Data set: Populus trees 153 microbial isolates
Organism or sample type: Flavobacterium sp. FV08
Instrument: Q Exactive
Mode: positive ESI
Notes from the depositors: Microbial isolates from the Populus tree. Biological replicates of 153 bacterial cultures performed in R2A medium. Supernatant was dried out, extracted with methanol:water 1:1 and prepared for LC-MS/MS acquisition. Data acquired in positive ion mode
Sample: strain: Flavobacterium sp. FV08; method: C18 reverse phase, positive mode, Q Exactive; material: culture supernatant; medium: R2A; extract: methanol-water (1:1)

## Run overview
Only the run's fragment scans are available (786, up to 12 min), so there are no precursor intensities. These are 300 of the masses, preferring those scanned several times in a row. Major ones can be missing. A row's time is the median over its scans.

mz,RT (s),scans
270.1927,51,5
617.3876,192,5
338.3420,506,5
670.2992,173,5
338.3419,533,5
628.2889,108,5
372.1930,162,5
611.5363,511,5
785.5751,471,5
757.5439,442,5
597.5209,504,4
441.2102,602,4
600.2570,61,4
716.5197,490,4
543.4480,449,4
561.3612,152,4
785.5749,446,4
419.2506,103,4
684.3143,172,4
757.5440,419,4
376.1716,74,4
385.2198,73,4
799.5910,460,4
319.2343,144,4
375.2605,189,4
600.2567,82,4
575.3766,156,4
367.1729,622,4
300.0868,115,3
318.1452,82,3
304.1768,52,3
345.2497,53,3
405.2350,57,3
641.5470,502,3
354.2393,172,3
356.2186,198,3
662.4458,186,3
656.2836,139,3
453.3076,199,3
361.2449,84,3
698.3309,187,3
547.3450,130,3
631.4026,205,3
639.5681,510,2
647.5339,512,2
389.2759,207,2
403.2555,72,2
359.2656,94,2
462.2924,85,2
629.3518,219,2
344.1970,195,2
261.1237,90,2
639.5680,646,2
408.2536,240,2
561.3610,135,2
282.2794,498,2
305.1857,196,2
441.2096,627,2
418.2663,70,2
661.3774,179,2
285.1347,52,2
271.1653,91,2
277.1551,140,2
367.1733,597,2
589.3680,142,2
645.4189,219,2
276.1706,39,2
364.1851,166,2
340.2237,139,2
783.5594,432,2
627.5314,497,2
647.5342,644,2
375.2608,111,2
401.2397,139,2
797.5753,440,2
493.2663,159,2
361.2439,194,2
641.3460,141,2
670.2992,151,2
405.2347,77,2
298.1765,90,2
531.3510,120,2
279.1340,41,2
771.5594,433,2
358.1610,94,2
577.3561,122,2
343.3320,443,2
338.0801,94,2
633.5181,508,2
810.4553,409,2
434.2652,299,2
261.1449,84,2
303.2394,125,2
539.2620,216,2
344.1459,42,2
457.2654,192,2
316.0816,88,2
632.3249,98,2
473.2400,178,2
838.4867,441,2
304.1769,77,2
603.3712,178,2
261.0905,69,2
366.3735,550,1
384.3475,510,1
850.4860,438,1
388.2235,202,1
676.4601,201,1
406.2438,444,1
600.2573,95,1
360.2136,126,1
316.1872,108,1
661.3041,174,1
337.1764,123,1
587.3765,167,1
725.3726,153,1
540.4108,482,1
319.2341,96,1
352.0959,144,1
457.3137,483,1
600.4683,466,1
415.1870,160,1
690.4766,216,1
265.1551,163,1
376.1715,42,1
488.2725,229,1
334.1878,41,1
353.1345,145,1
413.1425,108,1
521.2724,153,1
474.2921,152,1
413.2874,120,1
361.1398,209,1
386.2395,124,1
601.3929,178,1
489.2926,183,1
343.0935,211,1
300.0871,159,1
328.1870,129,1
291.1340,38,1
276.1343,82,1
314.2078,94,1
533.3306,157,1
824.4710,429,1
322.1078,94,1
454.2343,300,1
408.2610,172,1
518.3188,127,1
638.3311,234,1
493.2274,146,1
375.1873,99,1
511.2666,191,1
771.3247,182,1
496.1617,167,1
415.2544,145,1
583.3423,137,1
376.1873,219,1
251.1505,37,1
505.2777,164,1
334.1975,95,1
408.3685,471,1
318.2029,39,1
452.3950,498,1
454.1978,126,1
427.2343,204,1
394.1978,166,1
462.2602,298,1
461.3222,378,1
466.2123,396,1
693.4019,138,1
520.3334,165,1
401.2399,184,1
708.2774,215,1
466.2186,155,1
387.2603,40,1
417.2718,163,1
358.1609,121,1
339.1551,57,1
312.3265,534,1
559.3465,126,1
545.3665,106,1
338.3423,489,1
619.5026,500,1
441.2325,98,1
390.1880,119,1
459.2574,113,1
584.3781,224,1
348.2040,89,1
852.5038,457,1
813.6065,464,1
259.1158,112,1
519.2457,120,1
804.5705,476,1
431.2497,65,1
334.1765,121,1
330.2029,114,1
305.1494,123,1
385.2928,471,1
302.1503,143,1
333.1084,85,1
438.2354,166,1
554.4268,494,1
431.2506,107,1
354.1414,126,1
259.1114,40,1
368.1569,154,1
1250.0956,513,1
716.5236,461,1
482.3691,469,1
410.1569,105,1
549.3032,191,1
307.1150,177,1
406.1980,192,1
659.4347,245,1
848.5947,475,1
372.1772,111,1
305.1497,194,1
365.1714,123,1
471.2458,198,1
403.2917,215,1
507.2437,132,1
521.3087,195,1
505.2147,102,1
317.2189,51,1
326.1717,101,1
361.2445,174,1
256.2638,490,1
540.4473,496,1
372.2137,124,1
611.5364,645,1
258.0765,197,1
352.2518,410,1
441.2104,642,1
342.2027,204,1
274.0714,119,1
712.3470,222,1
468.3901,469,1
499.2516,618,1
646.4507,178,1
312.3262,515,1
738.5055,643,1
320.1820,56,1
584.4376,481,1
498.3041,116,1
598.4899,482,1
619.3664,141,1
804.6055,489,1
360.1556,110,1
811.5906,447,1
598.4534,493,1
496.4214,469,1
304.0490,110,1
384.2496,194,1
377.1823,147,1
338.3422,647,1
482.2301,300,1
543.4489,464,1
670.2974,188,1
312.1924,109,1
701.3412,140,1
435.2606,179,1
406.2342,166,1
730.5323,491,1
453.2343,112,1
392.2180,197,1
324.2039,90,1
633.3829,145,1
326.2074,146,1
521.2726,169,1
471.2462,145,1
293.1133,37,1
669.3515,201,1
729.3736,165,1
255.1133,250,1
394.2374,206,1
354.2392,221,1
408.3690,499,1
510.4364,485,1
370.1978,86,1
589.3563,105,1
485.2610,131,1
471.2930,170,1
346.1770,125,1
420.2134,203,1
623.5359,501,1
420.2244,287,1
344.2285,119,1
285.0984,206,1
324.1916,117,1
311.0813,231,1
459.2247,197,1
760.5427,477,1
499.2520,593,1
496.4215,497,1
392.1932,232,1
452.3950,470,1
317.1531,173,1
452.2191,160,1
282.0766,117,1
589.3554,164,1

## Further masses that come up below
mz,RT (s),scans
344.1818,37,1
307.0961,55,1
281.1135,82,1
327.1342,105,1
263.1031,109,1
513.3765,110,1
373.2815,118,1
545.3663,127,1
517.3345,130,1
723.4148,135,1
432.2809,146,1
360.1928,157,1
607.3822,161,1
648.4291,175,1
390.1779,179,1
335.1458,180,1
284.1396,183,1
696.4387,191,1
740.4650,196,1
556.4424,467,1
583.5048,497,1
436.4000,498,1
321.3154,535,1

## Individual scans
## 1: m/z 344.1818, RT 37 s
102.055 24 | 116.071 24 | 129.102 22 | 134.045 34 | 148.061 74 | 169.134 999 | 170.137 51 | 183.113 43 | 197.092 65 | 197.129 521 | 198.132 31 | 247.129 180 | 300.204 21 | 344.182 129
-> Tentatively Pro-Val-Glu, CC(C)C(NC(=O)C1CCCN1)C(=O)NC(CCC(=O)O)C(=O)O or a related isomer (C15H25N3O6, [M+H]+). (p = 0.51).
Peaks: m/z 148.061 C5H10NO4+; m/z 169.134 C9H17N2O+; m/z 183.113 C9H15N2O2+; m/z 197.092 C9H13N2O3+; m/z 197.129 C10H17N2O2+; m/z 247.129 C10H19N2O5+ (loss of C5H7NO); m/z 344.182 C15H26N3O6+ precursor

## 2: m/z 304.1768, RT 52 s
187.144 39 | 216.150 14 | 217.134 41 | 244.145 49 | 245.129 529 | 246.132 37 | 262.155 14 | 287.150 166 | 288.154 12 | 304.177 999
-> Tentatively N=C(N)NCCCC1NC(=O)C(Cc2ccccc2)NC1=O or a related isomer (C15H21N5O2, [M+H]+). (p = 0.65). Likely class: Carboxylic acids and derivatives.
Peaks: m/z 187.144 C9H19N2O2+; m/z 217.134 C13H17N2O+ (loss of C2H5N3O); m/z 244.145 C14H18N3O+ (loss of CH4N2O); m/z 245.129 C14H17N2O2+ (loss of CH5N3); m/z 287.150 C15H19N4O2+ (loss of NH3); m/z 304.177 C15H22N5O2+ precursor

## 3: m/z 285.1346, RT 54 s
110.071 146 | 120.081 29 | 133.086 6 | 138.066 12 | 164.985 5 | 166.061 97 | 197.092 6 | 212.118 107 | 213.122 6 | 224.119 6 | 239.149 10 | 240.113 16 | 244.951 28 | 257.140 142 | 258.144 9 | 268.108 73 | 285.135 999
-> Tentatively CYCLO(-HIS-PHE), O=C1NC(Cc2cnc[nH]2)C(=O)NC1Cc1ccccc1 or a related isomer (C15H16N4O2, [M+H]+). (p = 0.65). Likely class: Carboxylic acids and derivatives.
Peaks: m/z 110.071 C5H8N3+; m/z 120.081 C8H10N+; m/z 138.066 C6H8N3O+; m/z 166.061 C7H8N3O2+; m/z 212.118 C13H14N3+ (loss of C2H3NO2); m/z 224.119 C14H14N3+ (loss of CH3NO2); m/z 240.113 C14H14N3O+ (loss of CH3NO); m/z 257.140 C14H17N4O+ (loss of CO); m/z 268.108 C15H14N3O2+ (loss of NH3); m/z 285.135 C15H17N4O2+ precursor

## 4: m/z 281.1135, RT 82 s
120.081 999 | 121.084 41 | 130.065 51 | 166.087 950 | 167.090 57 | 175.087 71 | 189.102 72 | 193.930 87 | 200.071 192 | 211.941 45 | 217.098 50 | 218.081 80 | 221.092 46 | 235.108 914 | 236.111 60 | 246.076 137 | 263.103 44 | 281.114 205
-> [M+H]+ of C13H16N2O5. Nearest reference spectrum Asp-Phe, NC(CC(=O)O)C(O)=NC(Cc1ccccc1)C(=O)O; the fit is partial, so an isomer is as likely. Belongs to Carboxylic acids and derivatives.
Peaks: m/z 120.081 C8H10N+; m/z 130.065 C9H8N+; m/z 166.087 C9H12NO2+; m/z 175.087 C10H11N2O+; m/z 189.102 C11H13N2O+ (loss of C2H4O4); m/z 200.071 C12H10NO2+; m/z 217.098 C12H13N2O2+ (loss of CH2O2 + H2O); m/z 218.081 C12H12NO3+ (loss of CH5NO2); m/z 221.092 C11H13N2O3+ (loss of C2H4O2); m/z 235.108 C12H15N2O3+ (loss of CH2O2); m/z 246.076 C13H12NO4+ (loss of H2O + NH3); m/z 263.103 C13H15N2O4+ (loss of H2O); m/z 281.114 C13H17N2O5+ precursor

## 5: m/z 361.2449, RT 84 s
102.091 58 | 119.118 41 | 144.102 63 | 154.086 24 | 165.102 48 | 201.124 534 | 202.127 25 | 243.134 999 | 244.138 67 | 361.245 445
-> [M+H]+ of C16H32N4O5; best candidate, uncertain: CC(=O)N(O)CCCCCNC(=O)CCC(=O)N(O)CCCCCN. (p = 0.64). Likely class: Fatty Acyls.
Ranked candidates for C16H32N4O5 [M+H]+: CC(=O)N(O)CCCCCNC(=O)CCC(=O)N(O)CCCCCN 64%; other 36%
Peaks: m/z 102.091 C5H12NO+; m/z 119.118 C5H15N2O+; m/z 144.102 C7H14NO2+; m/z 165.102 C9H13N2O+; m/z 201.124 C9H17N2O3+; m/z 243.134 C11H19N2O4+; m/z 361.245 C16H33N4O5+ precursor

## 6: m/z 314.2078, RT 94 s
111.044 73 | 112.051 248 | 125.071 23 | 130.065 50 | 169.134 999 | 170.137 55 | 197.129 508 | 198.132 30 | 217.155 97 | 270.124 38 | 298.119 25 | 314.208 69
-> Likely Pro-Val-Val, CC(C)C(NC(=O)C(NC(=O)C1CCCN1)C(C)C)C(=O)O or a close isomer (C15H27N3O4, [M+H]+). (p = 0.77). Likely class: Polypeptides.
Peaks: m/z 111.044 C6H7O2+; m/z 112.051 C4H6N3O+; m/z 130.065 C9H8N+; m/z 169.134 C9H17N2O+; m/z 197.129 C10H17N2O2+; m/z 217.155 C10H21N2O3+ (loss of C5H7NO); m/z 314.208 C15H28N3O4+ precursor

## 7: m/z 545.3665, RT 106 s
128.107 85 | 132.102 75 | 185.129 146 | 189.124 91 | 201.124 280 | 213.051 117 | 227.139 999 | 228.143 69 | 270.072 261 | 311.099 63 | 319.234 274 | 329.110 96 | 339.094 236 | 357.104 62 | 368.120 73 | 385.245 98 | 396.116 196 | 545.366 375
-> Tentatively CC(=O)NCCCCCNC(=O)CCC(=O)N(O)CCCCCNC(=O)CCC(=O)N(O)CCCCCN or a related isomer (C25H48N6O7, [M+H]+). (p = 0.52). Likely class: Fatty Acyls.
Ranked candidates for C25H48N6O7 [M+H]+: CC(=O)NCCCCCNC(=O)CCC(=O)N(O)CCCCCNC(=O)CCC(=O)N(O)CCCCCN 37%; CC(=O)N(O)CCCCCNC(=O)CCC(=O)NCCCCCNC(=O)CCC(=O)N(O)CCCCCN 4%; other 59%
Peaks: m/z 128.107 C7H14NO+; m/z 132.102 C6H14NO2+; m/z 185.129 C9H17N2O2+; m/z 189.124 C8H17N2O3+; m/z 201.124 C9H17N2O3+; m/z 213.051 C8H9N2O5+; m/z 227.139 C11H19N2O3+; m/z 270.072 C10H12N3O6+; m/z 319.234 C14H31N4O4+; m/z 385.245 C18H33N4O5+; m/z 545.366 C25H49N6O7+ precursor

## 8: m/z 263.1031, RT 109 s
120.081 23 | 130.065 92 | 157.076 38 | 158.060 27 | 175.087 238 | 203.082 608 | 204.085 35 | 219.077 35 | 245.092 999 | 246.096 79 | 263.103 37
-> Tentatively O=C(O)CC1NC(=O)C(Cc2ccccc2)NC1=O or a related isomer (C13H14N2O4, [M+H]+). (p = 0.65). Likely class: Carboxylic acids and derivatives.
Peaks: m/z 130.065 C9H8N+; m/z 175.087 C10H11N2O+ (loss of C3H4O3); m/z 203.082 C11H11N2O2+ (loss of C2H4O2); m/z 245.092 C13H13N2O3+ (loss of H2O); m/z 263.103 C13H15N2O4+ precursor

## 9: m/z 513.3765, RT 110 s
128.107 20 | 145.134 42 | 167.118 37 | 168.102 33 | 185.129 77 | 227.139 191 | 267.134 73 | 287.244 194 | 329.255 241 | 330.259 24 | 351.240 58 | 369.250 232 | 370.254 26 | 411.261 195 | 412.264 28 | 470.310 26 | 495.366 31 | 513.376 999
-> [M+H]+ of C25H48N6O5; best candidate, uncertain: CC(=O)NCCCCCNC(=O)CCC(=O)NCCCCCNC(=O)CCC(=O)NCCCCCN. (p = 0.57). Likely class: Carboxylic acids and derivatives.
Ranked candidates for C25H48N6O5 [M+H]+: CC(=O)NCCCCCNC(=O)CCC(=O)NCCCCCNC(=O)CCC(=O)NCCCCCN 57%; other 43%
Peaks: m/z 128.107 C7H14NO+; m/z 145.134 C7H17N2O+; m/z 167.118 C9H15N2O+; m/z 168.102 C9H14NO2+; m/z 185.129 C9H17N2O2+; m/z 227.139 C11H19N2O3+; m/z 267.134 C13H19N2O4+; m/z 287.244 C14H31N4O2+; m/z 329.255 C16H33N4O3+; m/z 351.240 C18H31N4O3+; m/z 369.250 C18H33N4O4+; m/z 411.261 C20H35N4O5+; m/z 495.366 C25H47N6O4+ (loss of H2O); m/z 513.376 C25H49N6O5+ precursor

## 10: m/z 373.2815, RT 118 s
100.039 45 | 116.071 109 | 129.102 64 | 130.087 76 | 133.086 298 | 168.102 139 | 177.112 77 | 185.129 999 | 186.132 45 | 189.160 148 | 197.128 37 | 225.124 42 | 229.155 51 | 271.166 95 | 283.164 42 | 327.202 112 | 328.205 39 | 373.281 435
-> Tentatively Lys-Ile-Leu, CCC(C)C(NC(=O)C(N)CCCCN)C(=O)NC(CC(C)C)C(=O)O or a related isomer (C18H36N4O4, [M+H]+). (p = 0.51). Likely class: Polypeptides. This scan alone may not settle the call.
Peaks: m/z 100.039 C4H6NO2+; m/z 116.071 C5H10NO2+; m/z 129.102 C6H13N2O+; m/z 130.087 C6H12NO2+; m/z 168.102 C9H14NO2+; m/z 185.129 C9H17N2O2+; m/z 189.160 C9H21N2O2+; m/z 229.155 C11H21N2O3+; m/z 271.166 C13H23N2O4+; m/z 373.281 C18H37N4O4+ precursor

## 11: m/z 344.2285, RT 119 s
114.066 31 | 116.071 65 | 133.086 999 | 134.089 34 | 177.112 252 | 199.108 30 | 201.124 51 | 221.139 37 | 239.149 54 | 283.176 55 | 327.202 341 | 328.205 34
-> [M+NH4]+ of C14H30O8, probably heptaethylene glycol, OCCOCCOCCOCCOCCOCCOCCO. (p = 0.80). Likely class: Organooxygen compounds.
Ranked candidates for C14H30O8 [M+NH4]+: heptaethylene glycol, OCCOCCOCCOCCOCCOCCOCCO 80%; other 20%
Peaks: m/z 133.086 C6H13O3+ (piece *CCOCCOCCO); m/z 177.112 C8H17O4+ (piece *CCOCCOCCOCCO); m/z 239.149 C10H23O6+ (piece *OCCOCCOCCOCCOCCO); m/z 283.176 C12H27O7+ (piece *OCCOCCOCCOCCOCCOCCO); m/z 327.202 C14H31O8+ (loss of NH3)

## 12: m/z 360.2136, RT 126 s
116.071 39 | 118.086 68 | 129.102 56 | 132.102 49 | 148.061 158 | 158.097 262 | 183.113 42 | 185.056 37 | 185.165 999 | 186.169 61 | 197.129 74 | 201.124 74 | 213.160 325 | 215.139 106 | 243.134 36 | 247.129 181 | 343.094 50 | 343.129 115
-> Tentatively Ile-Val-Glu, CCC(C)C(N)C(=O)NC(C(=O)NC(CCC(=O)O)C(=O)O)C(C)C or a related isomer (C16H29N3O6, [M+H]+). (p = 0.50).
Peaks: m/z 118.086 C5H12NO2+; m/z 129.102 C6H13N2O+; m/z 132.102 C6H14NO2+; m/z 148.061 C5H10NO4+; m/z 158.097 C11H12N+; m/z 183.113 C9H15N2O2+; m/z 185.165 C10H21N2O+; m/z 197.129 C10H17N2O2+; m/z 201.124 C9H17N2O3+; m/z 213.160 C11H21N2O2+; m/z 215.139 C10H19N2O3+; m/z 247.129 C10H19N2O5+

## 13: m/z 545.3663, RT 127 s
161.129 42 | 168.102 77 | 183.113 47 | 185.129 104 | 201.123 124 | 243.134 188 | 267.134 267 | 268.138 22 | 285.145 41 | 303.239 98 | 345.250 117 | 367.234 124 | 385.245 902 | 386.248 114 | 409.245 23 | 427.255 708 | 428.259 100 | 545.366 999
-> Tentatively CC(=O)N(O)CCCCCNC(=O)CCC(=O)NCCCCCNC(=O)CCC(=O)N(O)CCCCCN or a related isomer (C25H48N6O7, [M+H]+). (p = 0.52). Likely class: Fatty Acyls.
Ranked candidates for C25H48N6O7 [M+H]+: CC(=O)N(O)CCCCCNC(=O)CCC(=O)NCCCCCNC(=O)CCC(=O)N(O)CCCCCN 28%; CC(=O)N(O)CCCCCNC(=O)CCC(=O)N(O)CCCCCNC(=O)CCC(=O)NCCCCCN 12%; other 60%
Peaks: m/z 161.129 C7H17N2O2+; m/z 168.102 C9H14NO2+; m/z 183.113 C9H15N2O2+; m/z 185.129 C9H17N2O2+; m/z 201.123 C9H17N2O3+; m/z 243.134 C11H19N2O4+; m/z 267.134 C13H19N2O4+; m/z 285.145 C13H21N2O5+; m/z 303.239 C14H31N4O3+; m/z 345.250 C16H33N4O4+; m/z 367.234 C18H31N4O4+; m/z 385.245 C18H33N4O5+; m/z 427.255 C20H35N4O6+; m/z 545.366 C25H49N6O7+ precursor

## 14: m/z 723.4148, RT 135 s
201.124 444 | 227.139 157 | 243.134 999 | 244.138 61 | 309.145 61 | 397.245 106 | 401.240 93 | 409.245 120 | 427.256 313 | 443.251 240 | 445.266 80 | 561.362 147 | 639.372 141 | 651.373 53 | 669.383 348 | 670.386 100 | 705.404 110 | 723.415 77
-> Tentatively CC(=O)N(O)CCCCCNC(=O)CCC(=O)N(O)CCCCCNC(=O)CCC(=O)N(O)CCCCCNCC1(O)OC(CO)C(O)C1O or a related isomer (C31H58N6O13, [M+H]+). (p = 0.52). Likely class: Organooxygen compounds.
Ranked candidates for C31H58N6O13 [M+H]+: CC(=O)N(O)CCCCCNC(=O)CCC(=O)N(O)CCCCCNC(=O)CCC(=O)N(O)CCCCCNCC1(O)OC(CO)C(O)C1O 39%; other 61%
Peaks: m/z 201.124 C9H17N2O3+; m/z 227.139 C11H19N2O3+; m/z 243.134 C11H19N2O4+; m/z 309.145 C15H21N2O5+; m/z 397.245 C19H33N4O5+; m/z 401.240 C18H33N4O6+; m/z 409.245 C20H33N4O5+; m/z 427.256 C20H35N4O6+; m/z 443.251 C20H35N4O7+; m/z 445.266 C20H37N4O7+; m/z 561.362 C25H49N6O8+; m/z 669.383 C31H53N6O10+ (loss of 3 H2O); m/z 705.404 C31H57N6O12+ (loss of H2O); m/z 723.415 C31H59N6O13+ precursor

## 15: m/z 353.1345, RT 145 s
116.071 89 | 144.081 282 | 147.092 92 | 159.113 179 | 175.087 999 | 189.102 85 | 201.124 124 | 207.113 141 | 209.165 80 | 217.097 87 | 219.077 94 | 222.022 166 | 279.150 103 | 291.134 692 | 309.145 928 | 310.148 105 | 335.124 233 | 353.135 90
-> [M+H]+ of C16H20N2O7; best candidate, uncertain: Cc1cc2nc(C(=O)O)c(=O)n(CC(O)C(O)C(O)CO)c2cc1C. (p = 0.67). Likely class: Diazanaphthalenes.
Ranked candidates for C16H20N2O7 [M+H]+: Cc1cc2nc(C(=O)O)c(=O)n(CC(O)C(O)C(O)CO)c2cc1C 67%; other 33%
Peaks: m/z 116.071 C5H10NO2+; m/z 144.081 C10H10N+; m/z 147.092 C9H11N2+; m/z 159.113 C7H15N2O2+; m/z 175.087 C10H11N2O+; m/z 189.102 C11H13N2O+; m/z 201.124 C9H17N2O3+; m/z 207.113 C11H15N2O2+; m/z 217.097 C12H13N2O2+; m/z 219.077 C11H11N2O3+; m/z 291.134 C15H19N2O4+ (loss of CH2O3); m/z 309.145 C15H21N2O5+ (loss of CO2); m/z 335.124 C16H19N2O6+ (loss of H2O); m/z 353.135 C16H21N2O7+ precursor

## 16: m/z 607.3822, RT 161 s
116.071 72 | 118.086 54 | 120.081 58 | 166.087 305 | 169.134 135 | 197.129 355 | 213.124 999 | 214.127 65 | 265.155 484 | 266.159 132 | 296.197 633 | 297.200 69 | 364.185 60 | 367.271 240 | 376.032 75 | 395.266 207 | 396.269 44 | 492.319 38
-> Tentatively CC(C)C(NC(=O)C1CCCN1)C(=O)NC(C(=O)NC(C(=O)N1CCCC1C(=O)N1CCCC1C(=O)O)C(C)C)C(C)C or a related isomer (C30H50N6O7, [M+H]+). (p = 0.62). Likely class: Polypeptides.
Peaks: m/z 116.071 C5H10NO2+; m/z 118.086 C5H12NO2+; m/z 120.081 C8H10N+; m/z 166.087 C9H12NO2+; m/z 169.134 C9H17N2O+; m/z 197.129 C10H17N2O2+; m/z 213.124 C10H17N2O3+; m/z 265.155 C14H21N2O3+; m/z 296.197 C15H26N3O3+; m/z 367.271 C19H35N4O3+; m/z 395.266 C20H35N4O4+

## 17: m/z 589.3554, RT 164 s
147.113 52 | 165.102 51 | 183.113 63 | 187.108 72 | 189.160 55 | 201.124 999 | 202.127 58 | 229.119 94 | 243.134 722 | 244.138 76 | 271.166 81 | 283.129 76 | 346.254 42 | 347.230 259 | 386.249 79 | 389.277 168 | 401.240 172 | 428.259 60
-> Tentatively CC(=O)N(O)CCCCCNC(=O)CCC(=O)N(O)CCCCCNC(=O)CCC(=O)N(O)CCCCCNC=O or a related isomer (C26H48N6O9, [M+H]+). (p = 0.51). Likely class: Fatty Acyls.
Ranked candidates for C26H48N6O9 [M+H]+: CC(=O)N(O)CCCCCNC(=O)CCC(=O)N(O)CCCCCNC(=O)CCC(=O)N(O)CCCCCNC=O 15%; CC(=O)NCCCCN(O)C(=O)CCC(=O)NCCCCCN(O)C(=O)CCC(=O)NCCCCCN(O)C(C)=O (in silico) 4%; CC(=O)N(O)CCCCCNC(=O)CCC(=O)N(O)CCCCCNC(=O)CCC(=O)NCCCCC(N)C(=O)O (in silico) 3%; other 78%
Peaks: m/z 147.113 C6H15N2O2+; m/z 165.102 C9H13N2O+; m/z 183.113 C9H15N2O2+; m/z 187.108 C8H15N2O3+; m/z 189.160 C9H21N2O2+; m/z 201.124 C9H17N2O3+; m/z 229.119 C10H17N2O4+; m/z 243.134 C11H19N2O4+; m/z 271.166 C13H23N2O4+; m/z 283.129 C13H19N2O5+; m/z 347.230 C15H31N4O5+; m/z 389.277 C18H37N4O5+; m/z 401.240 C18H33N4O6+

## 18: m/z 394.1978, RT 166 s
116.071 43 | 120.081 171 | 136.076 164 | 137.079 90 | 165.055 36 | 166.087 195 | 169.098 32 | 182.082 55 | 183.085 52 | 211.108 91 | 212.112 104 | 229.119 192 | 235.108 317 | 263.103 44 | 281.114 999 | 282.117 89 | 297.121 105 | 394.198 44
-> Tentatively Leu-Asp-Phe, CC(C)CC(N)C(=O)NC(CC(=O)O)C(=O)NC(Cc1ccccc1)C(=O)O or a related isomer (C19H27N3O6, [M+H]+). (p = 0.50).
Peaks: m/z 116.071 C5H10NO2+; m/z 120.081 C8H10N+; m/z 136.076 C8H10NO+; m/z 166.087 C9H12NO2+; m/z 182.082 C9H12NO3+; m/z 211.108 C10H15N2O3+; m/z 229.119 C10H17N2O4+; m/z 235.108 C12H15N2O3+; m/z 263.103 C13H15N2O4+; m/z 281.114 C13H17N2O5+; m/z 297.121 C14H19NO6+•; m/z 394.198 C19H28N3O6+ precursor

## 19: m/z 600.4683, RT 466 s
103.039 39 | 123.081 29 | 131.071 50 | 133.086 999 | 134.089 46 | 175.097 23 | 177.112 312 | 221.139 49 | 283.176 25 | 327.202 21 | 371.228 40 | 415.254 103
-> Likely Polidocanol, CCCCCCCCCCCCOCCOCCOCCOCCOCCOCCOCCOCCOCCO or a close isomer (C30H62O10, [M+NH4]+). (p = 0.76). Likely class: Organooxygen compounds.
Peaks: m/z 131.071 C6H11O3+; m/z 133.086 C6H13O3+; m/z 177.112 C8H17O4+; m/z 221.139 C10H21O5+; m/z 371.228 C16H35O9+; m/z 415.254 C18H39O10+

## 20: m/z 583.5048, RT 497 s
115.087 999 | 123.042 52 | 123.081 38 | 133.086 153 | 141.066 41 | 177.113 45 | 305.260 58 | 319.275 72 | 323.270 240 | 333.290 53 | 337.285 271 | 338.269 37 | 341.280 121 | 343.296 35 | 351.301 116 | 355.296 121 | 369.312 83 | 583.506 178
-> Tentatively 5-amino-2-(7-heptadecanoyloxydodecanoylamino)pentanoic acid, CCCCCCCCCCCCCCCCC(=O)OC(CCCCC)CCCCCC(=O)NC(CCCN)C(=O)O or a related isomer (C34H66N2O5, [M+H]+). (p = 0.52). Likely class: Carboxylic acids and derivatives.
Peaks: m/z 115.087 C5H11N2O+; m/z 141.066 C6H9N2O2+; m/z 305.260 C19H33N2O+; m/z 319.275 C20H35N2O+; m/z 323.270 C19H35N2O2+; m/z 337.285 C20H37N2O2+; m/z 341.280 C19H37N2O3+; m/z 351.301 C21H39N2O2+; m/z 355.296 C20H39N2O3+; m/z 369.312 C21H41N2O3+; m/z 583.506 C34H67N2O5+ precursor

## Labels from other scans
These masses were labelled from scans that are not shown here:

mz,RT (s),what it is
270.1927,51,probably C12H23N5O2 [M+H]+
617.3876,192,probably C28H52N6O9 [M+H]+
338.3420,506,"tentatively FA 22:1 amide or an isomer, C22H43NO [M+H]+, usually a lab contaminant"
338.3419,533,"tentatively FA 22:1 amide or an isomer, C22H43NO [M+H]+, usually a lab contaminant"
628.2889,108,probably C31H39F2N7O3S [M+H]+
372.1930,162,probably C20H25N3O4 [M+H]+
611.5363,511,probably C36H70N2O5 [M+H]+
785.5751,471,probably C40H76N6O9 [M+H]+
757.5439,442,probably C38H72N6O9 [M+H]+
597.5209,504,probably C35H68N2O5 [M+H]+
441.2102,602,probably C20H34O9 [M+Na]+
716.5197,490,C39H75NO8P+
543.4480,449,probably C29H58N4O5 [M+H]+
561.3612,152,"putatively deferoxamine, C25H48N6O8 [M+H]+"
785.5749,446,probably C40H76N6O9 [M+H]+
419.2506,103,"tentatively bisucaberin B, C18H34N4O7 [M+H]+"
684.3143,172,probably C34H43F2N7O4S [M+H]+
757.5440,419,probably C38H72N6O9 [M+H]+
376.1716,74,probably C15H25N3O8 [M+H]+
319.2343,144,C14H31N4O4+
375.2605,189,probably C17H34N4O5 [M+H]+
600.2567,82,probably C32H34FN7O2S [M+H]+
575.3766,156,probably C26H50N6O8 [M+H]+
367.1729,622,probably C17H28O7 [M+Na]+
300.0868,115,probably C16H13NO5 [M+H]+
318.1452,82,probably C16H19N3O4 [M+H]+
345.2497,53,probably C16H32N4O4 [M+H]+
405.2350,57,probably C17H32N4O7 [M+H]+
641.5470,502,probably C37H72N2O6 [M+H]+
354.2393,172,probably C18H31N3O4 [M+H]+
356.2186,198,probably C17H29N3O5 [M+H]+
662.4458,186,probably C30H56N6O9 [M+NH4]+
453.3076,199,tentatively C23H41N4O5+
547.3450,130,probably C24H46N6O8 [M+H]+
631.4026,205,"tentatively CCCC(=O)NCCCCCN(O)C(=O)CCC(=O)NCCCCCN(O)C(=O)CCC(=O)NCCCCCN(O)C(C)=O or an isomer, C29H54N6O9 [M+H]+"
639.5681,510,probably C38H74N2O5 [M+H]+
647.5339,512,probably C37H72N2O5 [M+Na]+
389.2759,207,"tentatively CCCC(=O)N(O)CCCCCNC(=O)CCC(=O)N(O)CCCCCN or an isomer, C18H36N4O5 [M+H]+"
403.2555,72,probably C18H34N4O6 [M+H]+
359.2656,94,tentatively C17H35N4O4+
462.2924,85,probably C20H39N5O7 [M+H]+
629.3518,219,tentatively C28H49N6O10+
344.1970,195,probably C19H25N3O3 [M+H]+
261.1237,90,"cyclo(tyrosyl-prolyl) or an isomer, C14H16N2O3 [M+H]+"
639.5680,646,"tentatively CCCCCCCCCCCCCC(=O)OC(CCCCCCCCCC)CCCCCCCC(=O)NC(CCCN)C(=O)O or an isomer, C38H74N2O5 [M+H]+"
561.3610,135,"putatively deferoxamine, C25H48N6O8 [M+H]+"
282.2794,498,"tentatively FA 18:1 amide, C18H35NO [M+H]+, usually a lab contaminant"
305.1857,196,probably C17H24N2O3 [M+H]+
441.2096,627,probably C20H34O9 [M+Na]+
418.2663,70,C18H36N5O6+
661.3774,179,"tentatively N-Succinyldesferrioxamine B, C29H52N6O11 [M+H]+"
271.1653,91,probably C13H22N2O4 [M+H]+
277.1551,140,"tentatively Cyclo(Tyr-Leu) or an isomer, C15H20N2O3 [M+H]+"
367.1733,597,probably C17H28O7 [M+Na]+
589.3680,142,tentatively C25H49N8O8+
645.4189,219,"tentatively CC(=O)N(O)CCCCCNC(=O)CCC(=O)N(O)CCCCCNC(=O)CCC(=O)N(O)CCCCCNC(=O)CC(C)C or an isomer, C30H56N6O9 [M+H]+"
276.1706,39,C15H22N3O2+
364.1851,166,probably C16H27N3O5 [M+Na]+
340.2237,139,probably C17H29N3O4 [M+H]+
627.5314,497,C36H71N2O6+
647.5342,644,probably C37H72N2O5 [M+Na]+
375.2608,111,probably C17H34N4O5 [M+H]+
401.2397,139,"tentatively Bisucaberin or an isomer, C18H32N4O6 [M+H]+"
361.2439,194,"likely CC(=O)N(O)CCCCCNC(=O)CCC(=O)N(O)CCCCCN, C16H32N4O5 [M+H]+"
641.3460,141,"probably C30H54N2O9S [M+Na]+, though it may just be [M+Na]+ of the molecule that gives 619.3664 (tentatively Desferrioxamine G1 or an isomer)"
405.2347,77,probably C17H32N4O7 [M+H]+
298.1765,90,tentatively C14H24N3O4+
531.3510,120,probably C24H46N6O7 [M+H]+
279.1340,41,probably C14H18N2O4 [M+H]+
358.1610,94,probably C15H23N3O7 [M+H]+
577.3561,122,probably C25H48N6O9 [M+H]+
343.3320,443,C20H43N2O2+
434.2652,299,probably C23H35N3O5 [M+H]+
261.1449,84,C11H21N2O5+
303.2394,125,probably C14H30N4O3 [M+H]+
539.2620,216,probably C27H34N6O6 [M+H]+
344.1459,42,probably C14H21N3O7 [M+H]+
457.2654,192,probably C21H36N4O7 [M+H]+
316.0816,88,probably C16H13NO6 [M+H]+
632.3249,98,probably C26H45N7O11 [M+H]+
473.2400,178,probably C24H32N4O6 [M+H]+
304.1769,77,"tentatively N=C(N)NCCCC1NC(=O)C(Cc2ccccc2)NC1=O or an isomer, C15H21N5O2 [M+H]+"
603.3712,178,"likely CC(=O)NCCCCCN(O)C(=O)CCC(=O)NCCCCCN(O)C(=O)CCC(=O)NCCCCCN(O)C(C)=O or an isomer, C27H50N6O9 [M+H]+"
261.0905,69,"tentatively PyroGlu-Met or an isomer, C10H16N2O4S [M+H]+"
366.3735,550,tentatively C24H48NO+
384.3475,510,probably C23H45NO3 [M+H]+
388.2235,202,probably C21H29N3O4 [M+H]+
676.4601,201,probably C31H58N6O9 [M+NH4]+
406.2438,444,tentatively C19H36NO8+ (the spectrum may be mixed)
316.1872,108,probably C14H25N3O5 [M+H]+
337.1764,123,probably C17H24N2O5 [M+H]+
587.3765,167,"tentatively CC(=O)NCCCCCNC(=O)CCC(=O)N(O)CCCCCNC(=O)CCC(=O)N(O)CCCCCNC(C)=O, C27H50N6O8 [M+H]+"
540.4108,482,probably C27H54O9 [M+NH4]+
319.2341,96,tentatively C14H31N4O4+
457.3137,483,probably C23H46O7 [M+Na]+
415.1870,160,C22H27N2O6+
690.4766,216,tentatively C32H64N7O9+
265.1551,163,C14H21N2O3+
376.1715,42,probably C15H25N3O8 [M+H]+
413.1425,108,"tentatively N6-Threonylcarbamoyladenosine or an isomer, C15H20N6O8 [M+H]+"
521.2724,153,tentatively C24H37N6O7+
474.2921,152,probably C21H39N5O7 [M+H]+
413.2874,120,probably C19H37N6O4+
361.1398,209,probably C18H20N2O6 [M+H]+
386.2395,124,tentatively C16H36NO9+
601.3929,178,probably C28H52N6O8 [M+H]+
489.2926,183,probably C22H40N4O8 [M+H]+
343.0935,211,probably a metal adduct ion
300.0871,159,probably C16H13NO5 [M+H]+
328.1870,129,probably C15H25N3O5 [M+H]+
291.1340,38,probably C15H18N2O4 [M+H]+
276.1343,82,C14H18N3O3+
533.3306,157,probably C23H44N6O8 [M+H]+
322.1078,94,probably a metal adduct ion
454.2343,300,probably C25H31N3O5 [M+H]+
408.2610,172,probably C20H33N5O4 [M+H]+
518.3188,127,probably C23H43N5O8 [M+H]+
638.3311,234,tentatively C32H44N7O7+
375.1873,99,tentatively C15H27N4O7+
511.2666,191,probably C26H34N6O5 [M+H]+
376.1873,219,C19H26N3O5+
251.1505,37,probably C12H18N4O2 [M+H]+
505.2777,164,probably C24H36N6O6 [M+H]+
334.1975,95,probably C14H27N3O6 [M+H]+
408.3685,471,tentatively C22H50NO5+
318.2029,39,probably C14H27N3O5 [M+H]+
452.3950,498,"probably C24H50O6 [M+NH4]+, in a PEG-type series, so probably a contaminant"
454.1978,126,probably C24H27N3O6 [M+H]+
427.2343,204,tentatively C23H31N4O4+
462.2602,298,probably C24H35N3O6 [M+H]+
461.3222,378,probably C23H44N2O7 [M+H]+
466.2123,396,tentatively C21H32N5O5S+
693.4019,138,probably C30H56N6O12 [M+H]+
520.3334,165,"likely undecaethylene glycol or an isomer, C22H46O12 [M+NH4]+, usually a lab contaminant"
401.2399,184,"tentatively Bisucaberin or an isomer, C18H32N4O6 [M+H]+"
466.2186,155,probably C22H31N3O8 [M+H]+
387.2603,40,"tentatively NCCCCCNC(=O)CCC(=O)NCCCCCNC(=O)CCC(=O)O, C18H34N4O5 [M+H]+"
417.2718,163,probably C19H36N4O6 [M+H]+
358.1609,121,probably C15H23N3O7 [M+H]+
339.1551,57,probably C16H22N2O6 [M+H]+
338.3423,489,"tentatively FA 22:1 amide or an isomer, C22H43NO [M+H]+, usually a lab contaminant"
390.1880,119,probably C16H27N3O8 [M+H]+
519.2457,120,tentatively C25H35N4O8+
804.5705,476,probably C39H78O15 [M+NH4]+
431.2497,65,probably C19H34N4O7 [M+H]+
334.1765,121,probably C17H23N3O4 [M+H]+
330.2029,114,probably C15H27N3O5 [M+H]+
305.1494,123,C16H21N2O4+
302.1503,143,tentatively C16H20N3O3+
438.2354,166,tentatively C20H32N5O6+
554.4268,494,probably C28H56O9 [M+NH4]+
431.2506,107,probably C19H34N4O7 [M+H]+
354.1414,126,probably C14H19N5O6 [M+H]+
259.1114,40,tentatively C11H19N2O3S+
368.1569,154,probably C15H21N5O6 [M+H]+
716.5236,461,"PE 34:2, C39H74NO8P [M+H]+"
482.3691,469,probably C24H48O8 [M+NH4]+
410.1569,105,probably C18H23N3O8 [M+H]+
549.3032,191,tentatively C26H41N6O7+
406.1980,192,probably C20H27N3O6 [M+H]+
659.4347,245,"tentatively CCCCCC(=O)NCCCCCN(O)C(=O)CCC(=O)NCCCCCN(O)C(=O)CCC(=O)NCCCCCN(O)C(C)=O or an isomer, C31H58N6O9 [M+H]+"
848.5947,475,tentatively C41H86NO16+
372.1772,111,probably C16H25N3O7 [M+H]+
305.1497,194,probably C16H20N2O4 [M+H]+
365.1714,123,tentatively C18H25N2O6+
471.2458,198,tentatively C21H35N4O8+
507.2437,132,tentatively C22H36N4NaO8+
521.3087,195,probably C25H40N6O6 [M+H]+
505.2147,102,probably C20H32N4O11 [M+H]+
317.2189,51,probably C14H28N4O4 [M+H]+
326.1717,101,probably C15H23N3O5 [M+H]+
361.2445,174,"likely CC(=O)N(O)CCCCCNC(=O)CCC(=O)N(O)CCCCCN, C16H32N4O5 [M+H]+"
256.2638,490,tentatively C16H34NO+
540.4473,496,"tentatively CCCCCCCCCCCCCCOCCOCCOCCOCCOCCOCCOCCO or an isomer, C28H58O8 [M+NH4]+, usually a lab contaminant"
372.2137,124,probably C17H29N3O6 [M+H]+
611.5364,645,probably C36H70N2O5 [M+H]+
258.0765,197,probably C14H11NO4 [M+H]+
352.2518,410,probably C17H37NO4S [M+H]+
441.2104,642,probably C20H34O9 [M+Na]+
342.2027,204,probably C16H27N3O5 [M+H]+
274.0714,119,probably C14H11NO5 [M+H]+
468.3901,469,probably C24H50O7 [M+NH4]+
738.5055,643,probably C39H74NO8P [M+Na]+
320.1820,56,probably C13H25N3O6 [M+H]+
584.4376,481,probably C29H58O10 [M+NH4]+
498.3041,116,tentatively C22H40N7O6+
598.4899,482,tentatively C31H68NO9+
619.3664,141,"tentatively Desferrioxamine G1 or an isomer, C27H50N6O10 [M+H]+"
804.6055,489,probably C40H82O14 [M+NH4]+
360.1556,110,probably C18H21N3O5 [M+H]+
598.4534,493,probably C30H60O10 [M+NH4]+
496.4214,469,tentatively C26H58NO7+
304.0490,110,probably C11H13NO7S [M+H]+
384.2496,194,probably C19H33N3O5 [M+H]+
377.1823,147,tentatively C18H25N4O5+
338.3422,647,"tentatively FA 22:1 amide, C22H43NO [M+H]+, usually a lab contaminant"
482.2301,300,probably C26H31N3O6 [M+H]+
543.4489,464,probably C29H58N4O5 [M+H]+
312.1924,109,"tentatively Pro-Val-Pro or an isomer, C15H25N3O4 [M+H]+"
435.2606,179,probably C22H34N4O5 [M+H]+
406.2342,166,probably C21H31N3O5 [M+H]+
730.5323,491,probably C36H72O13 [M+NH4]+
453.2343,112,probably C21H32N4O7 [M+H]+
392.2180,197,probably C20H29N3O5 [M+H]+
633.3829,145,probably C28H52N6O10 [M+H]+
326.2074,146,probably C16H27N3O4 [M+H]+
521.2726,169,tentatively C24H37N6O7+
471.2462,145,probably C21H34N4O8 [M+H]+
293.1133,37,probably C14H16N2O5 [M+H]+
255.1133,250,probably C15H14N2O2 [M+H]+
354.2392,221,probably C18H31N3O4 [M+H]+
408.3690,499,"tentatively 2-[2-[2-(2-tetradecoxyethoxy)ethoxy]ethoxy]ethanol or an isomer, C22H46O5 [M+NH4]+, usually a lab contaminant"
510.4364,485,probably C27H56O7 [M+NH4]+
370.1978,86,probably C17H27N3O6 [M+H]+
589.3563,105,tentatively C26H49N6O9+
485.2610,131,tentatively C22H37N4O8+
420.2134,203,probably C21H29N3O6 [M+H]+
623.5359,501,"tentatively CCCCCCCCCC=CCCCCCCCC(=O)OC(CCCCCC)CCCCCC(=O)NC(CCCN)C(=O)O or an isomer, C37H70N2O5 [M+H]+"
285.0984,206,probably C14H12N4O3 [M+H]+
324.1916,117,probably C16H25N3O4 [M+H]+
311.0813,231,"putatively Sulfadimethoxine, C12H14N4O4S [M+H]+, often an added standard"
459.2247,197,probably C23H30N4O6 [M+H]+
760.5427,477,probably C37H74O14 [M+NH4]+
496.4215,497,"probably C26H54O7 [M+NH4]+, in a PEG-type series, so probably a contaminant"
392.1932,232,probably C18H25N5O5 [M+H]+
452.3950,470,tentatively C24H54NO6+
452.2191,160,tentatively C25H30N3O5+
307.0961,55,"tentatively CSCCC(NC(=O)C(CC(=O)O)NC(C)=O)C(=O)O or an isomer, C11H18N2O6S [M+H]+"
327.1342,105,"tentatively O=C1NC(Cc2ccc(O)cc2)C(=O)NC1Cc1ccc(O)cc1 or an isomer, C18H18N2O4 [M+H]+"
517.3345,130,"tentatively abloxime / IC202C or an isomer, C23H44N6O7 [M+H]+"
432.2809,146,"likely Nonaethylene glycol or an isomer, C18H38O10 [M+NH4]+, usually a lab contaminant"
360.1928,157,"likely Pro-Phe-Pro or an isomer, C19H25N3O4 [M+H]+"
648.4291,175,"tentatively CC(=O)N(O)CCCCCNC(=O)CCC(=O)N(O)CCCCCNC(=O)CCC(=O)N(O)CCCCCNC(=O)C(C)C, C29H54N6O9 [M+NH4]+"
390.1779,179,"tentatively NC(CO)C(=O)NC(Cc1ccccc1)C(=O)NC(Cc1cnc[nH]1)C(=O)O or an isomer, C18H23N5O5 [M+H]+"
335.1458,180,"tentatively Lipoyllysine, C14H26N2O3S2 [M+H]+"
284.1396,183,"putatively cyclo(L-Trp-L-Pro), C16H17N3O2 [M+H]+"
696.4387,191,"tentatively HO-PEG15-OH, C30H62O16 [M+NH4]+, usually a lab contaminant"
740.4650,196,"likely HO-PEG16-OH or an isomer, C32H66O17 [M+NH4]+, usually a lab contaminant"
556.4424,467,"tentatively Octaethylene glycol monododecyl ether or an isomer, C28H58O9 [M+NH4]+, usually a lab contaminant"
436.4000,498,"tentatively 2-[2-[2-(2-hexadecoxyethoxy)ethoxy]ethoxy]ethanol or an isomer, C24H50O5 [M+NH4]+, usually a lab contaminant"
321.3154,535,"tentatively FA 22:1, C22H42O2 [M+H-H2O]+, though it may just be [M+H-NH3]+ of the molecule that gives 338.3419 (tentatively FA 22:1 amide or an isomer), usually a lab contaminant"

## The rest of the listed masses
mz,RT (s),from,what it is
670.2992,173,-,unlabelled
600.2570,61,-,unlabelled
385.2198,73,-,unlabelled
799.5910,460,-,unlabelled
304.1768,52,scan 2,"tentatively N=C(N)NCCCC1NC(=O)C(Cc2ccccc2)NC1=O or an isomer, C15H21N5O2 [M+H]+"
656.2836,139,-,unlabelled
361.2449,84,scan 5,"tentatively CC(=O)N(O)CCCCCNC(=O)CCC(=O)N(O)CCCCCN, C16H32N4O5 [M+H]+"
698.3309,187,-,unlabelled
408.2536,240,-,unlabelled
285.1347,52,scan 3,"tentatively CYCLO(-HIS-PHE) or an isomer, C15H16N4O2 [M+H]+"
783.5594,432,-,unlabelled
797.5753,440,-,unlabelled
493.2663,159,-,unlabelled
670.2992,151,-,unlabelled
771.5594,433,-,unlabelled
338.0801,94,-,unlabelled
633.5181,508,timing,probably [M+Na]+ of the molecule that gives 611.5363 (C36H70N2O5)
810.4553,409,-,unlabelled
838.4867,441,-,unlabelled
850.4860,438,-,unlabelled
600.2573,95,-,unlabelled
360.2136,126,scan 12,"tentatively Ile-Val-Glu or an isomer, C16H29N3O6 [M+H]+"
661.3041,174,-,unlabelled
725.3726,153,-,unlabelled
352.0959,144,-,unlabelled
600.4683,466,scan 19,"likely Polidocanol or an isomer, C30H62O10 [M+NH4]+, usually a lab contaminant"
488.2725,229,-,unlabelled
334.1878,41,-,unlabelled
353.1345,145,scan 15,"tentatively Cc1cc2nc(C(=O)O)c(=O)n(CC(O)C(O)C(O)CO)c2cc1C, C16H20N2O7 [M+H]+"
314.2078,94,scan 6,"likely Pro-Val-Val or an isomer, C15H27N3O4 [M+H]+"
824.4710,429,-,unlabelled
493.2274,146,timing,probably [M+Na]+ of the molecule that gives 471.2462 (C21H34N4O8)
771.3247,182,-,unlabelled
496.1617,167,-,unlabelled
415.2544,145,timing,"probably [M+H]+ of the molecule that gives 432.2809 (likely Nonaethylene glycol or an isomer), usually a lab contaminant"
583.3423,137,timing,probably [M+Na]+ of the molecule that gives 561.3610 (putatively deferoxamine)
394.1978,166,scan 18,"tentatively Leu-Asp-Phe or an isomer, C19H27N3O6 [M+H]+"
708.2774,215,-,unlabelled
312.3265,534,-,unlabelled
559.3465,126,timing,probably [M+H-H2O]+ of the molecule that gives 577.3561 (C25H48N6O9)
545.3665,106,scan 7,"tentatively CC(=O)NCCCCCNC(=O)CCC(=O)N(O)CCCCCNC(=O)CCC(=O)N(O)CCCCCN or an isomer, C25H48N6O7 [M+H]+"
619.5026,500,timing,probably [M+Na]+ of the molecule that gives 597.5209 (C35H68N2O5)
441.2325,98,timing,probably [M+Na]+ of the molecule that gives 419.2506 (tentatively bisucaberin B)
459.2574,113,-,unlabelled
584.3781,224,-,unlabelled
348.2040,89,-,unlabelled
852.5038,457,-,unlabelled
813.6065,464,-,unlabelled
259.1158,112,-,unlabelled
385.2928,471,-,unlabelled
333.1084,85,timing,probably [M+NH4]+ of the molecule that gives 316.0816 (C16H13NO6)
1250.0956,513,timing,probably [2M+H]+ of the molecule that gives 647.5339 (C37H72N2O5)
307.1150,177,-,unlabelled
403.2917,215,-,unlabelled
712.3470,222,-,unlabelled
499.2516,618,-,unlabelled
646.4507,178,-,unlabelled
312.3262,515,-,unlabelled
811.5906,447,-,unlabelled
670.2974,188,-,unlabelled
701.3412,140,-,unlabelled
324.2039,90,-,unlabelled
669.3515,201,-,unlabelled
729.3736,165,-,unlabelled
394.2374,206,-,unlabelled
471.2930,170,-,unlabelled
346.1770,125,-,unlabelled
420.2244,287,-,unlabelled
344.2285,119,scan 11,"likely heptaethylene glycol, C14H30O8 [M+NH4]+, usually a lab contaminant"
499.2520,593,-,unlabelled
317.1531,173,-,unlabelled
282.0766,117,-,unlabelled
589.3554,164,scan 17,"tentatively CC(=O)N(O)CCCCCNC(=O)CCC(=O)N(O)CCCCCNC(=O)CCC(=O)N(O)CCCCCNC=O or an isomer, C26H48N6O9 [M+H]+"
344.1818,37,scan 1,"tentatively Pro-Val-Glu or an isomer, C15H25N3O6 [M+H]+"
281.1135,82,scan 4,"tentatively Asp-Phe or an isomer, C13H16N2O5 [M+H]+"
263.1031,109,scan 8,"tentatively O=C(O)CC1NC(=O)C(Cc2ccccc2)NC1=O or an isomer, C13H14N2O4 [M+H]+"
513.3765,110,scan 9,"tentatively CC(=O)NCCCCCNC(=O)CCC(=O)NCCCCCNC(=O)CCC(=O)NCCCCCN, C25H48N6O5 [M+H]+, usually a lab contaminant"
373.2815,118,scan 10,"tentatively Lys-Ile-Leu or an isomer, C18H36N4O4 [M+H]+"
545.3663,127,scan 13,"tentatively CC(=O)N(O)CCCCCNC(=O)CCC(=O)NCCCCCNC(=O)CCC(=O)N(O)CCCCCN or an isomer, C25H48N6O7 [M+H]+"
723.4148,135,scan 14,"tentatively CC(=O)N(O)CCCCCNC(=O)CCC(=O)N(O)CCCCCNC(=O)CCC(=O)N(O)CCCCCNCC1(O)OC(CO)C(O)C1O or an isomer, C31H58N6O13 [M+H]+"
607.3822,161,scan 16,"tentatively CC(C)C(NC(=O)C1CCCN1)C(=O)NC(C(=O)NC(C(=O)N1CCCC1C(=O)N1CCCC1C(=O)O)C(C)C)C(C)C or an isomer, C30H50N6O7 [M+H]+"
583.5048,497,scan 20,"tentatively 5-amino-2-(7-heptadecanoyloxydodecanoylamino)pentanoic acid or an isomer, C34H66N2O5 [M+H]+"

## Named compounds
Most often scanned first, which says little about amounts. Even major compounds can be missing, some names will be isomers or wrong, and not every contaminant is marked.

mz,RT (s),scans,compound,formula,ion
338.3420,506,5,"tentatively FA 22:1 amide or an isomer, usually a lab contaminant",C22H43NO,[M+H]+
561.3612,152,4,putatively deferoxamine,C25H48N6O8,[M+H]+
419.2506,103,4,tentatively bisucaberin B,C18H34N4O7,[M+H]+
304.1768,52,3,tentatively N=C(N)NCCCC1NC(=O)C(Cc2ccccc2)NC1=O or an isomer,C15H21N5O2,[M+H]+
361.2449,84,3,tentatively CC(=O)N(O)CCCCCNC(=O)CCC(=O)N(O)CCCCCN,C16H32N4O5,[M+H]+
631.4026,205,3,tentatively CCCC(=O)NCCCCCN(O)C(=O)CCC(=O)NCCCCCN(O)C(=O)CCC(=O)NCCCCCN(O)C(C)=O or an isomer,C29H54N6O9,[M+H]+
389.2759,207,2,tentatively CCCC(=O)N(O)CCCCCNC(=O)CCC(=O)N(O)CCCCCN or an isomer,C18H36N4O5,[M+H]+
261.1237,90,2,cyclo(tyrosyl-prolyl) or an isomer,C14H16N2O3,[M+H]+
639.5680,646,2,tentatively CCCCCCCCCCCCCC(=O)OC(CCCCCCCCCC)CCCCCCCC(=O)NC(CCCN)C(=O)O or an isomer,C38H74N2O5,[M+H]+
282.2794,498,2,"tentatively FA 18:1 amide, usually a lab contaminant",C18H35NO,[M+H]+
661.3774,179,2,tentatively N-Succinyldesferrioxamine B,C29H52N6O11,[M+H]+
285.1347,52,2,tentatively CYCLO(-HIS-PHE) or an isomer,C15H16N4O2,[M+H]+
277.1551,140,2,tentatively Cyclo(Tyr-Leu) or an isomer,C15H20N2O3,[M+H]+
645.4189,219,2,tentatively CC(=O)N(O)CCCCCNC(=O)CCC(=O)N(O)CCCCCNC(=O)CCC(=O)N(O)CCCCCNC(=O)CC(C)C or an isomer,C30H56N6O9,[M+H]+
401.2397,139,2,tentatively Bisucaberin or an isomer,C18H32N4O6,[M+H]+
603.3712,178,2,likely CC(=O)NCCCCCN(O)C(=O)CCC(=O)NCCCCCN(O)C(=O)CCC(=O)NCCCCCN(O)C(C)=O or an isomer,C27H50N6O9,[M+H]+
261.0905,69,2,tentatively PyroGlu-Met or an isomer,C10H16N2O4S,[M+H]+
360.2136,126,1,tentatively Ile-Val-Glu or an isomer,C16H29N3O6,[M+H]+
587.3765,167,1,tentatively CC(=O)NCCCCCNC(=O)CCC(=O)N(O)CCCCCNC(=O)CCC(=O)N(O)CCCCCNC(C)=O,C27H50N6O8,[M+H]+
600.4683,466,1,"likely Polidocanol or an isomer, usually a lab contaminant",C30H62O10,[M+NH4]+
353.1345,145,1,tentatively Cc1cc2nc(C(=O)O)c(=O)n(CC(O)C(O)C(O)CO)c2cc1C,C16H20N2O7,[M+H]+
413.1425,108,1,tentatively N6-Threonylcarbamoyladenosine or an isomer,C15H20N6O8,[M+H]+
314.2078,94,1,likely Pro-Val-Val or an isomer,C15H27N3O4,[M+H]+
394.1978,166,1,tentatively Leu-Asp-Phe or an isomer,C19H27N3O6,[M+H]+
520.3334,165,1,"likely undecaethylene glycol or an isomer, usually a lab contaminant",C22H46O12,[M+NH4]+
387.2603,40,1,tentatively NCCCCCNC(=O)CCC(=O)NCCCCCNC(=O)CCC(=O)O,C18H34N4O5,[M+H]+
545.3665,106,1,tentatively CC(=O)NCCCCCNC(=O)CCC(=O)N(O)CCCCCNC(=O)CCC(=O)N(O)CCCCCN or an isomer,C25H48N6O7,[M+H]+
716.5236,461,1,PE 34:2,C39H74NO8P,[M+H]+
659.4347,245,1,tentatively CCCCCC(=O)NCCCCCN(O)C(=O)CCC(=O)NCCCCCN(O)C(=O)CCC(=O)NCCCCCN(O)C(C)=O or an isomer,C31H58N6O9,[M+H]+
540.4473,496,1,"tentatively CCCCCCCCCCCCCCOCCOCCOCCOCCOCCOCCOCCO or an isomer, usually a lab contaminant",C28H58O8,[M+NH4]+
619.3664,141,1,tentatively Desferrioxamine G1 or an isomer,C27H50N6O10,[M+H]+
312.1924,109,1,tentatively Pro-Val-Pro or an isomer,C15H25N3O4,[M+H]+
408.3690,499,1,"tentatively 2-[2-[2-(2-tetradecoxyethoxy)ethoxy]ethoxy]ethanol or an isomer, usually a lab contaminant",C22H46O5,[M+NH4]+
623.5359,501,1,tentatively CCCCCCCCCC=CCCCCCCCC(=O)OC(CCCCCC)CCCCCC(=O)NC(CCCN)C(=O)O or an isomer,C37H70N2O5,[M+H]+
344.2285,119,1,"likely heptaethylene glycol, usually a lab contaminant",C14H30O8,[M+NH4]+
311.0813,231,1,"putatively Sulfadimethoxine, often an added standard",C12H14N4O4S,[M+H]+
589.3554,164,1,tentatively CC(=O)N(O)CCCCCNC(=O)CCC(=O)N(O)CCCCCNC(=O)CCC(=O)N(O)CCCCCNC=O or an isomer,C26H48N6O9,[M+H]+
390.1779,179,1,tentatively NC(CO)C(=O)NC(Cc1ccccc1)C(=O)NC(Cc1cnc[nH]1)C(=O)O or an isomer,C18H23N5O5,[M+H]+
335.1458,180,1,tentatively Lipoyllysine,C14H26N2O3S2,[M+H]+
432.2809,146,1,"likely Nonaethylene glycol or an isomer, usually a lab contaminant",C18H38O10,[M+NH4]+
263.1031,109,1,tentatively O=C(O)CC1NC(=O)C(Cc2ccccc2)NC1=O or an isomer,C13H14N2O4,[M+H]+
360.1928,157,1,likely Pro-Phe-Pro or an isomer,C19H25N3O4,[M+H]+
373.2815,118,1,tentatively Lys-Ile-Leu or an isomer,C18H36N4O4,[M+H]+
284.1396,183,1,putatively cyclo(L-Trp-L-Pro),C16H17N3O2,[M+H]+
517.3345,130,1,tentatively abloxime / IC202C or an isomer,C23H44N6O7,[M+H]+
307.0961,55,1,tentatively CSCCC(NC(=O)C(CC(=O)O)NC(C)=O)C(=O)O or an isomer,C11H18N2O6S,[M+H]+
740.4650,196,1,"likely HO-PEG16-OH or an isomer, usually a lab contaminant",C32H66O17,[M+NH4]+
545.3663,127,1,tentatively CC(=O)N(O)CCCCCNC(=O)CCC(=O)NCCCCCNC(=O)CCC(=O)N(O)CCCCCN or an isomer,C25H48N6O7,[M+H]+
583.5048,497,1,tentatively 5-amino-2-(7-heptadecanoyloxydodecanoylamino)pentanoic acid or an isomer,C34H66N2O5,[M+H]+
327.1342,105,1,tentatively O=C1NC(Cc2ccc(O)cc2)C(=O)NC1Cc1ccc(O)cc1 or an isomer,C18H18N2O4,[M+H]+
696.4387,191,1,"tentatively HO-PEG15-OH, usually a lab contaminant",C30H62O16,[M+NH4]+
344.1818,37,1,tentatively Pro-Val-Glu or an isomer,C15H25N3O6,[M+H]+
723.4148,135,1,tentatively CC(=O)N(O)CCCCCNC(=O)CCC(=O)N(O)CCCCCNC(=O)CCC(=O)N(O)CCCCCNCC1(O)OC(CO)C(O)C1O or an isomer,C31H58N6O13,[M+H]+
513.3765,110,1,"tentatively CC(=O)NCCCCCNC(=O)CCC(=O)NCCCCCNC(=O)CCC(=O)NCCCCCN, usually a lab contaminant",C25H48N6O5,[M+H]+
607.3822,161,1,tentatively CC(C)C(NC(=O)C1CCCN1)C(=O)NC(C(=O)NC(C(=O)N1CCCC1C(=O)N1CCCC1C(=O)O)C(C)C)C(C)C or an isomer,C30H50N6O7,[M+H]+
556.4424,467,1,"tentatively Octaethylene glycol monododecyl ether or an isomer, usually a lab contaminant",C28H58O9,[M+NH4]+
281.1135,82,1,tentatively Asp-Phe or an isomer,C13H16N2O5,[M+H]+
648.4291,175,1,tentatively CC(=O)N(O)CCCCCNC(=O)CCC(=O)N(O)CCCCCNC(=O)CCC(=O)N(O)CCCCCNC(=O)C(C)C,C29H54N6O9,[M+NH4]+
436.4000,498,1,"tentatively 2-[2-[2-(2-hexadecoxyethoxy)ethoxy]ethoxy]ethanol or an isomer, usually a lab contaminant",C24H50O5,[M+NH4]+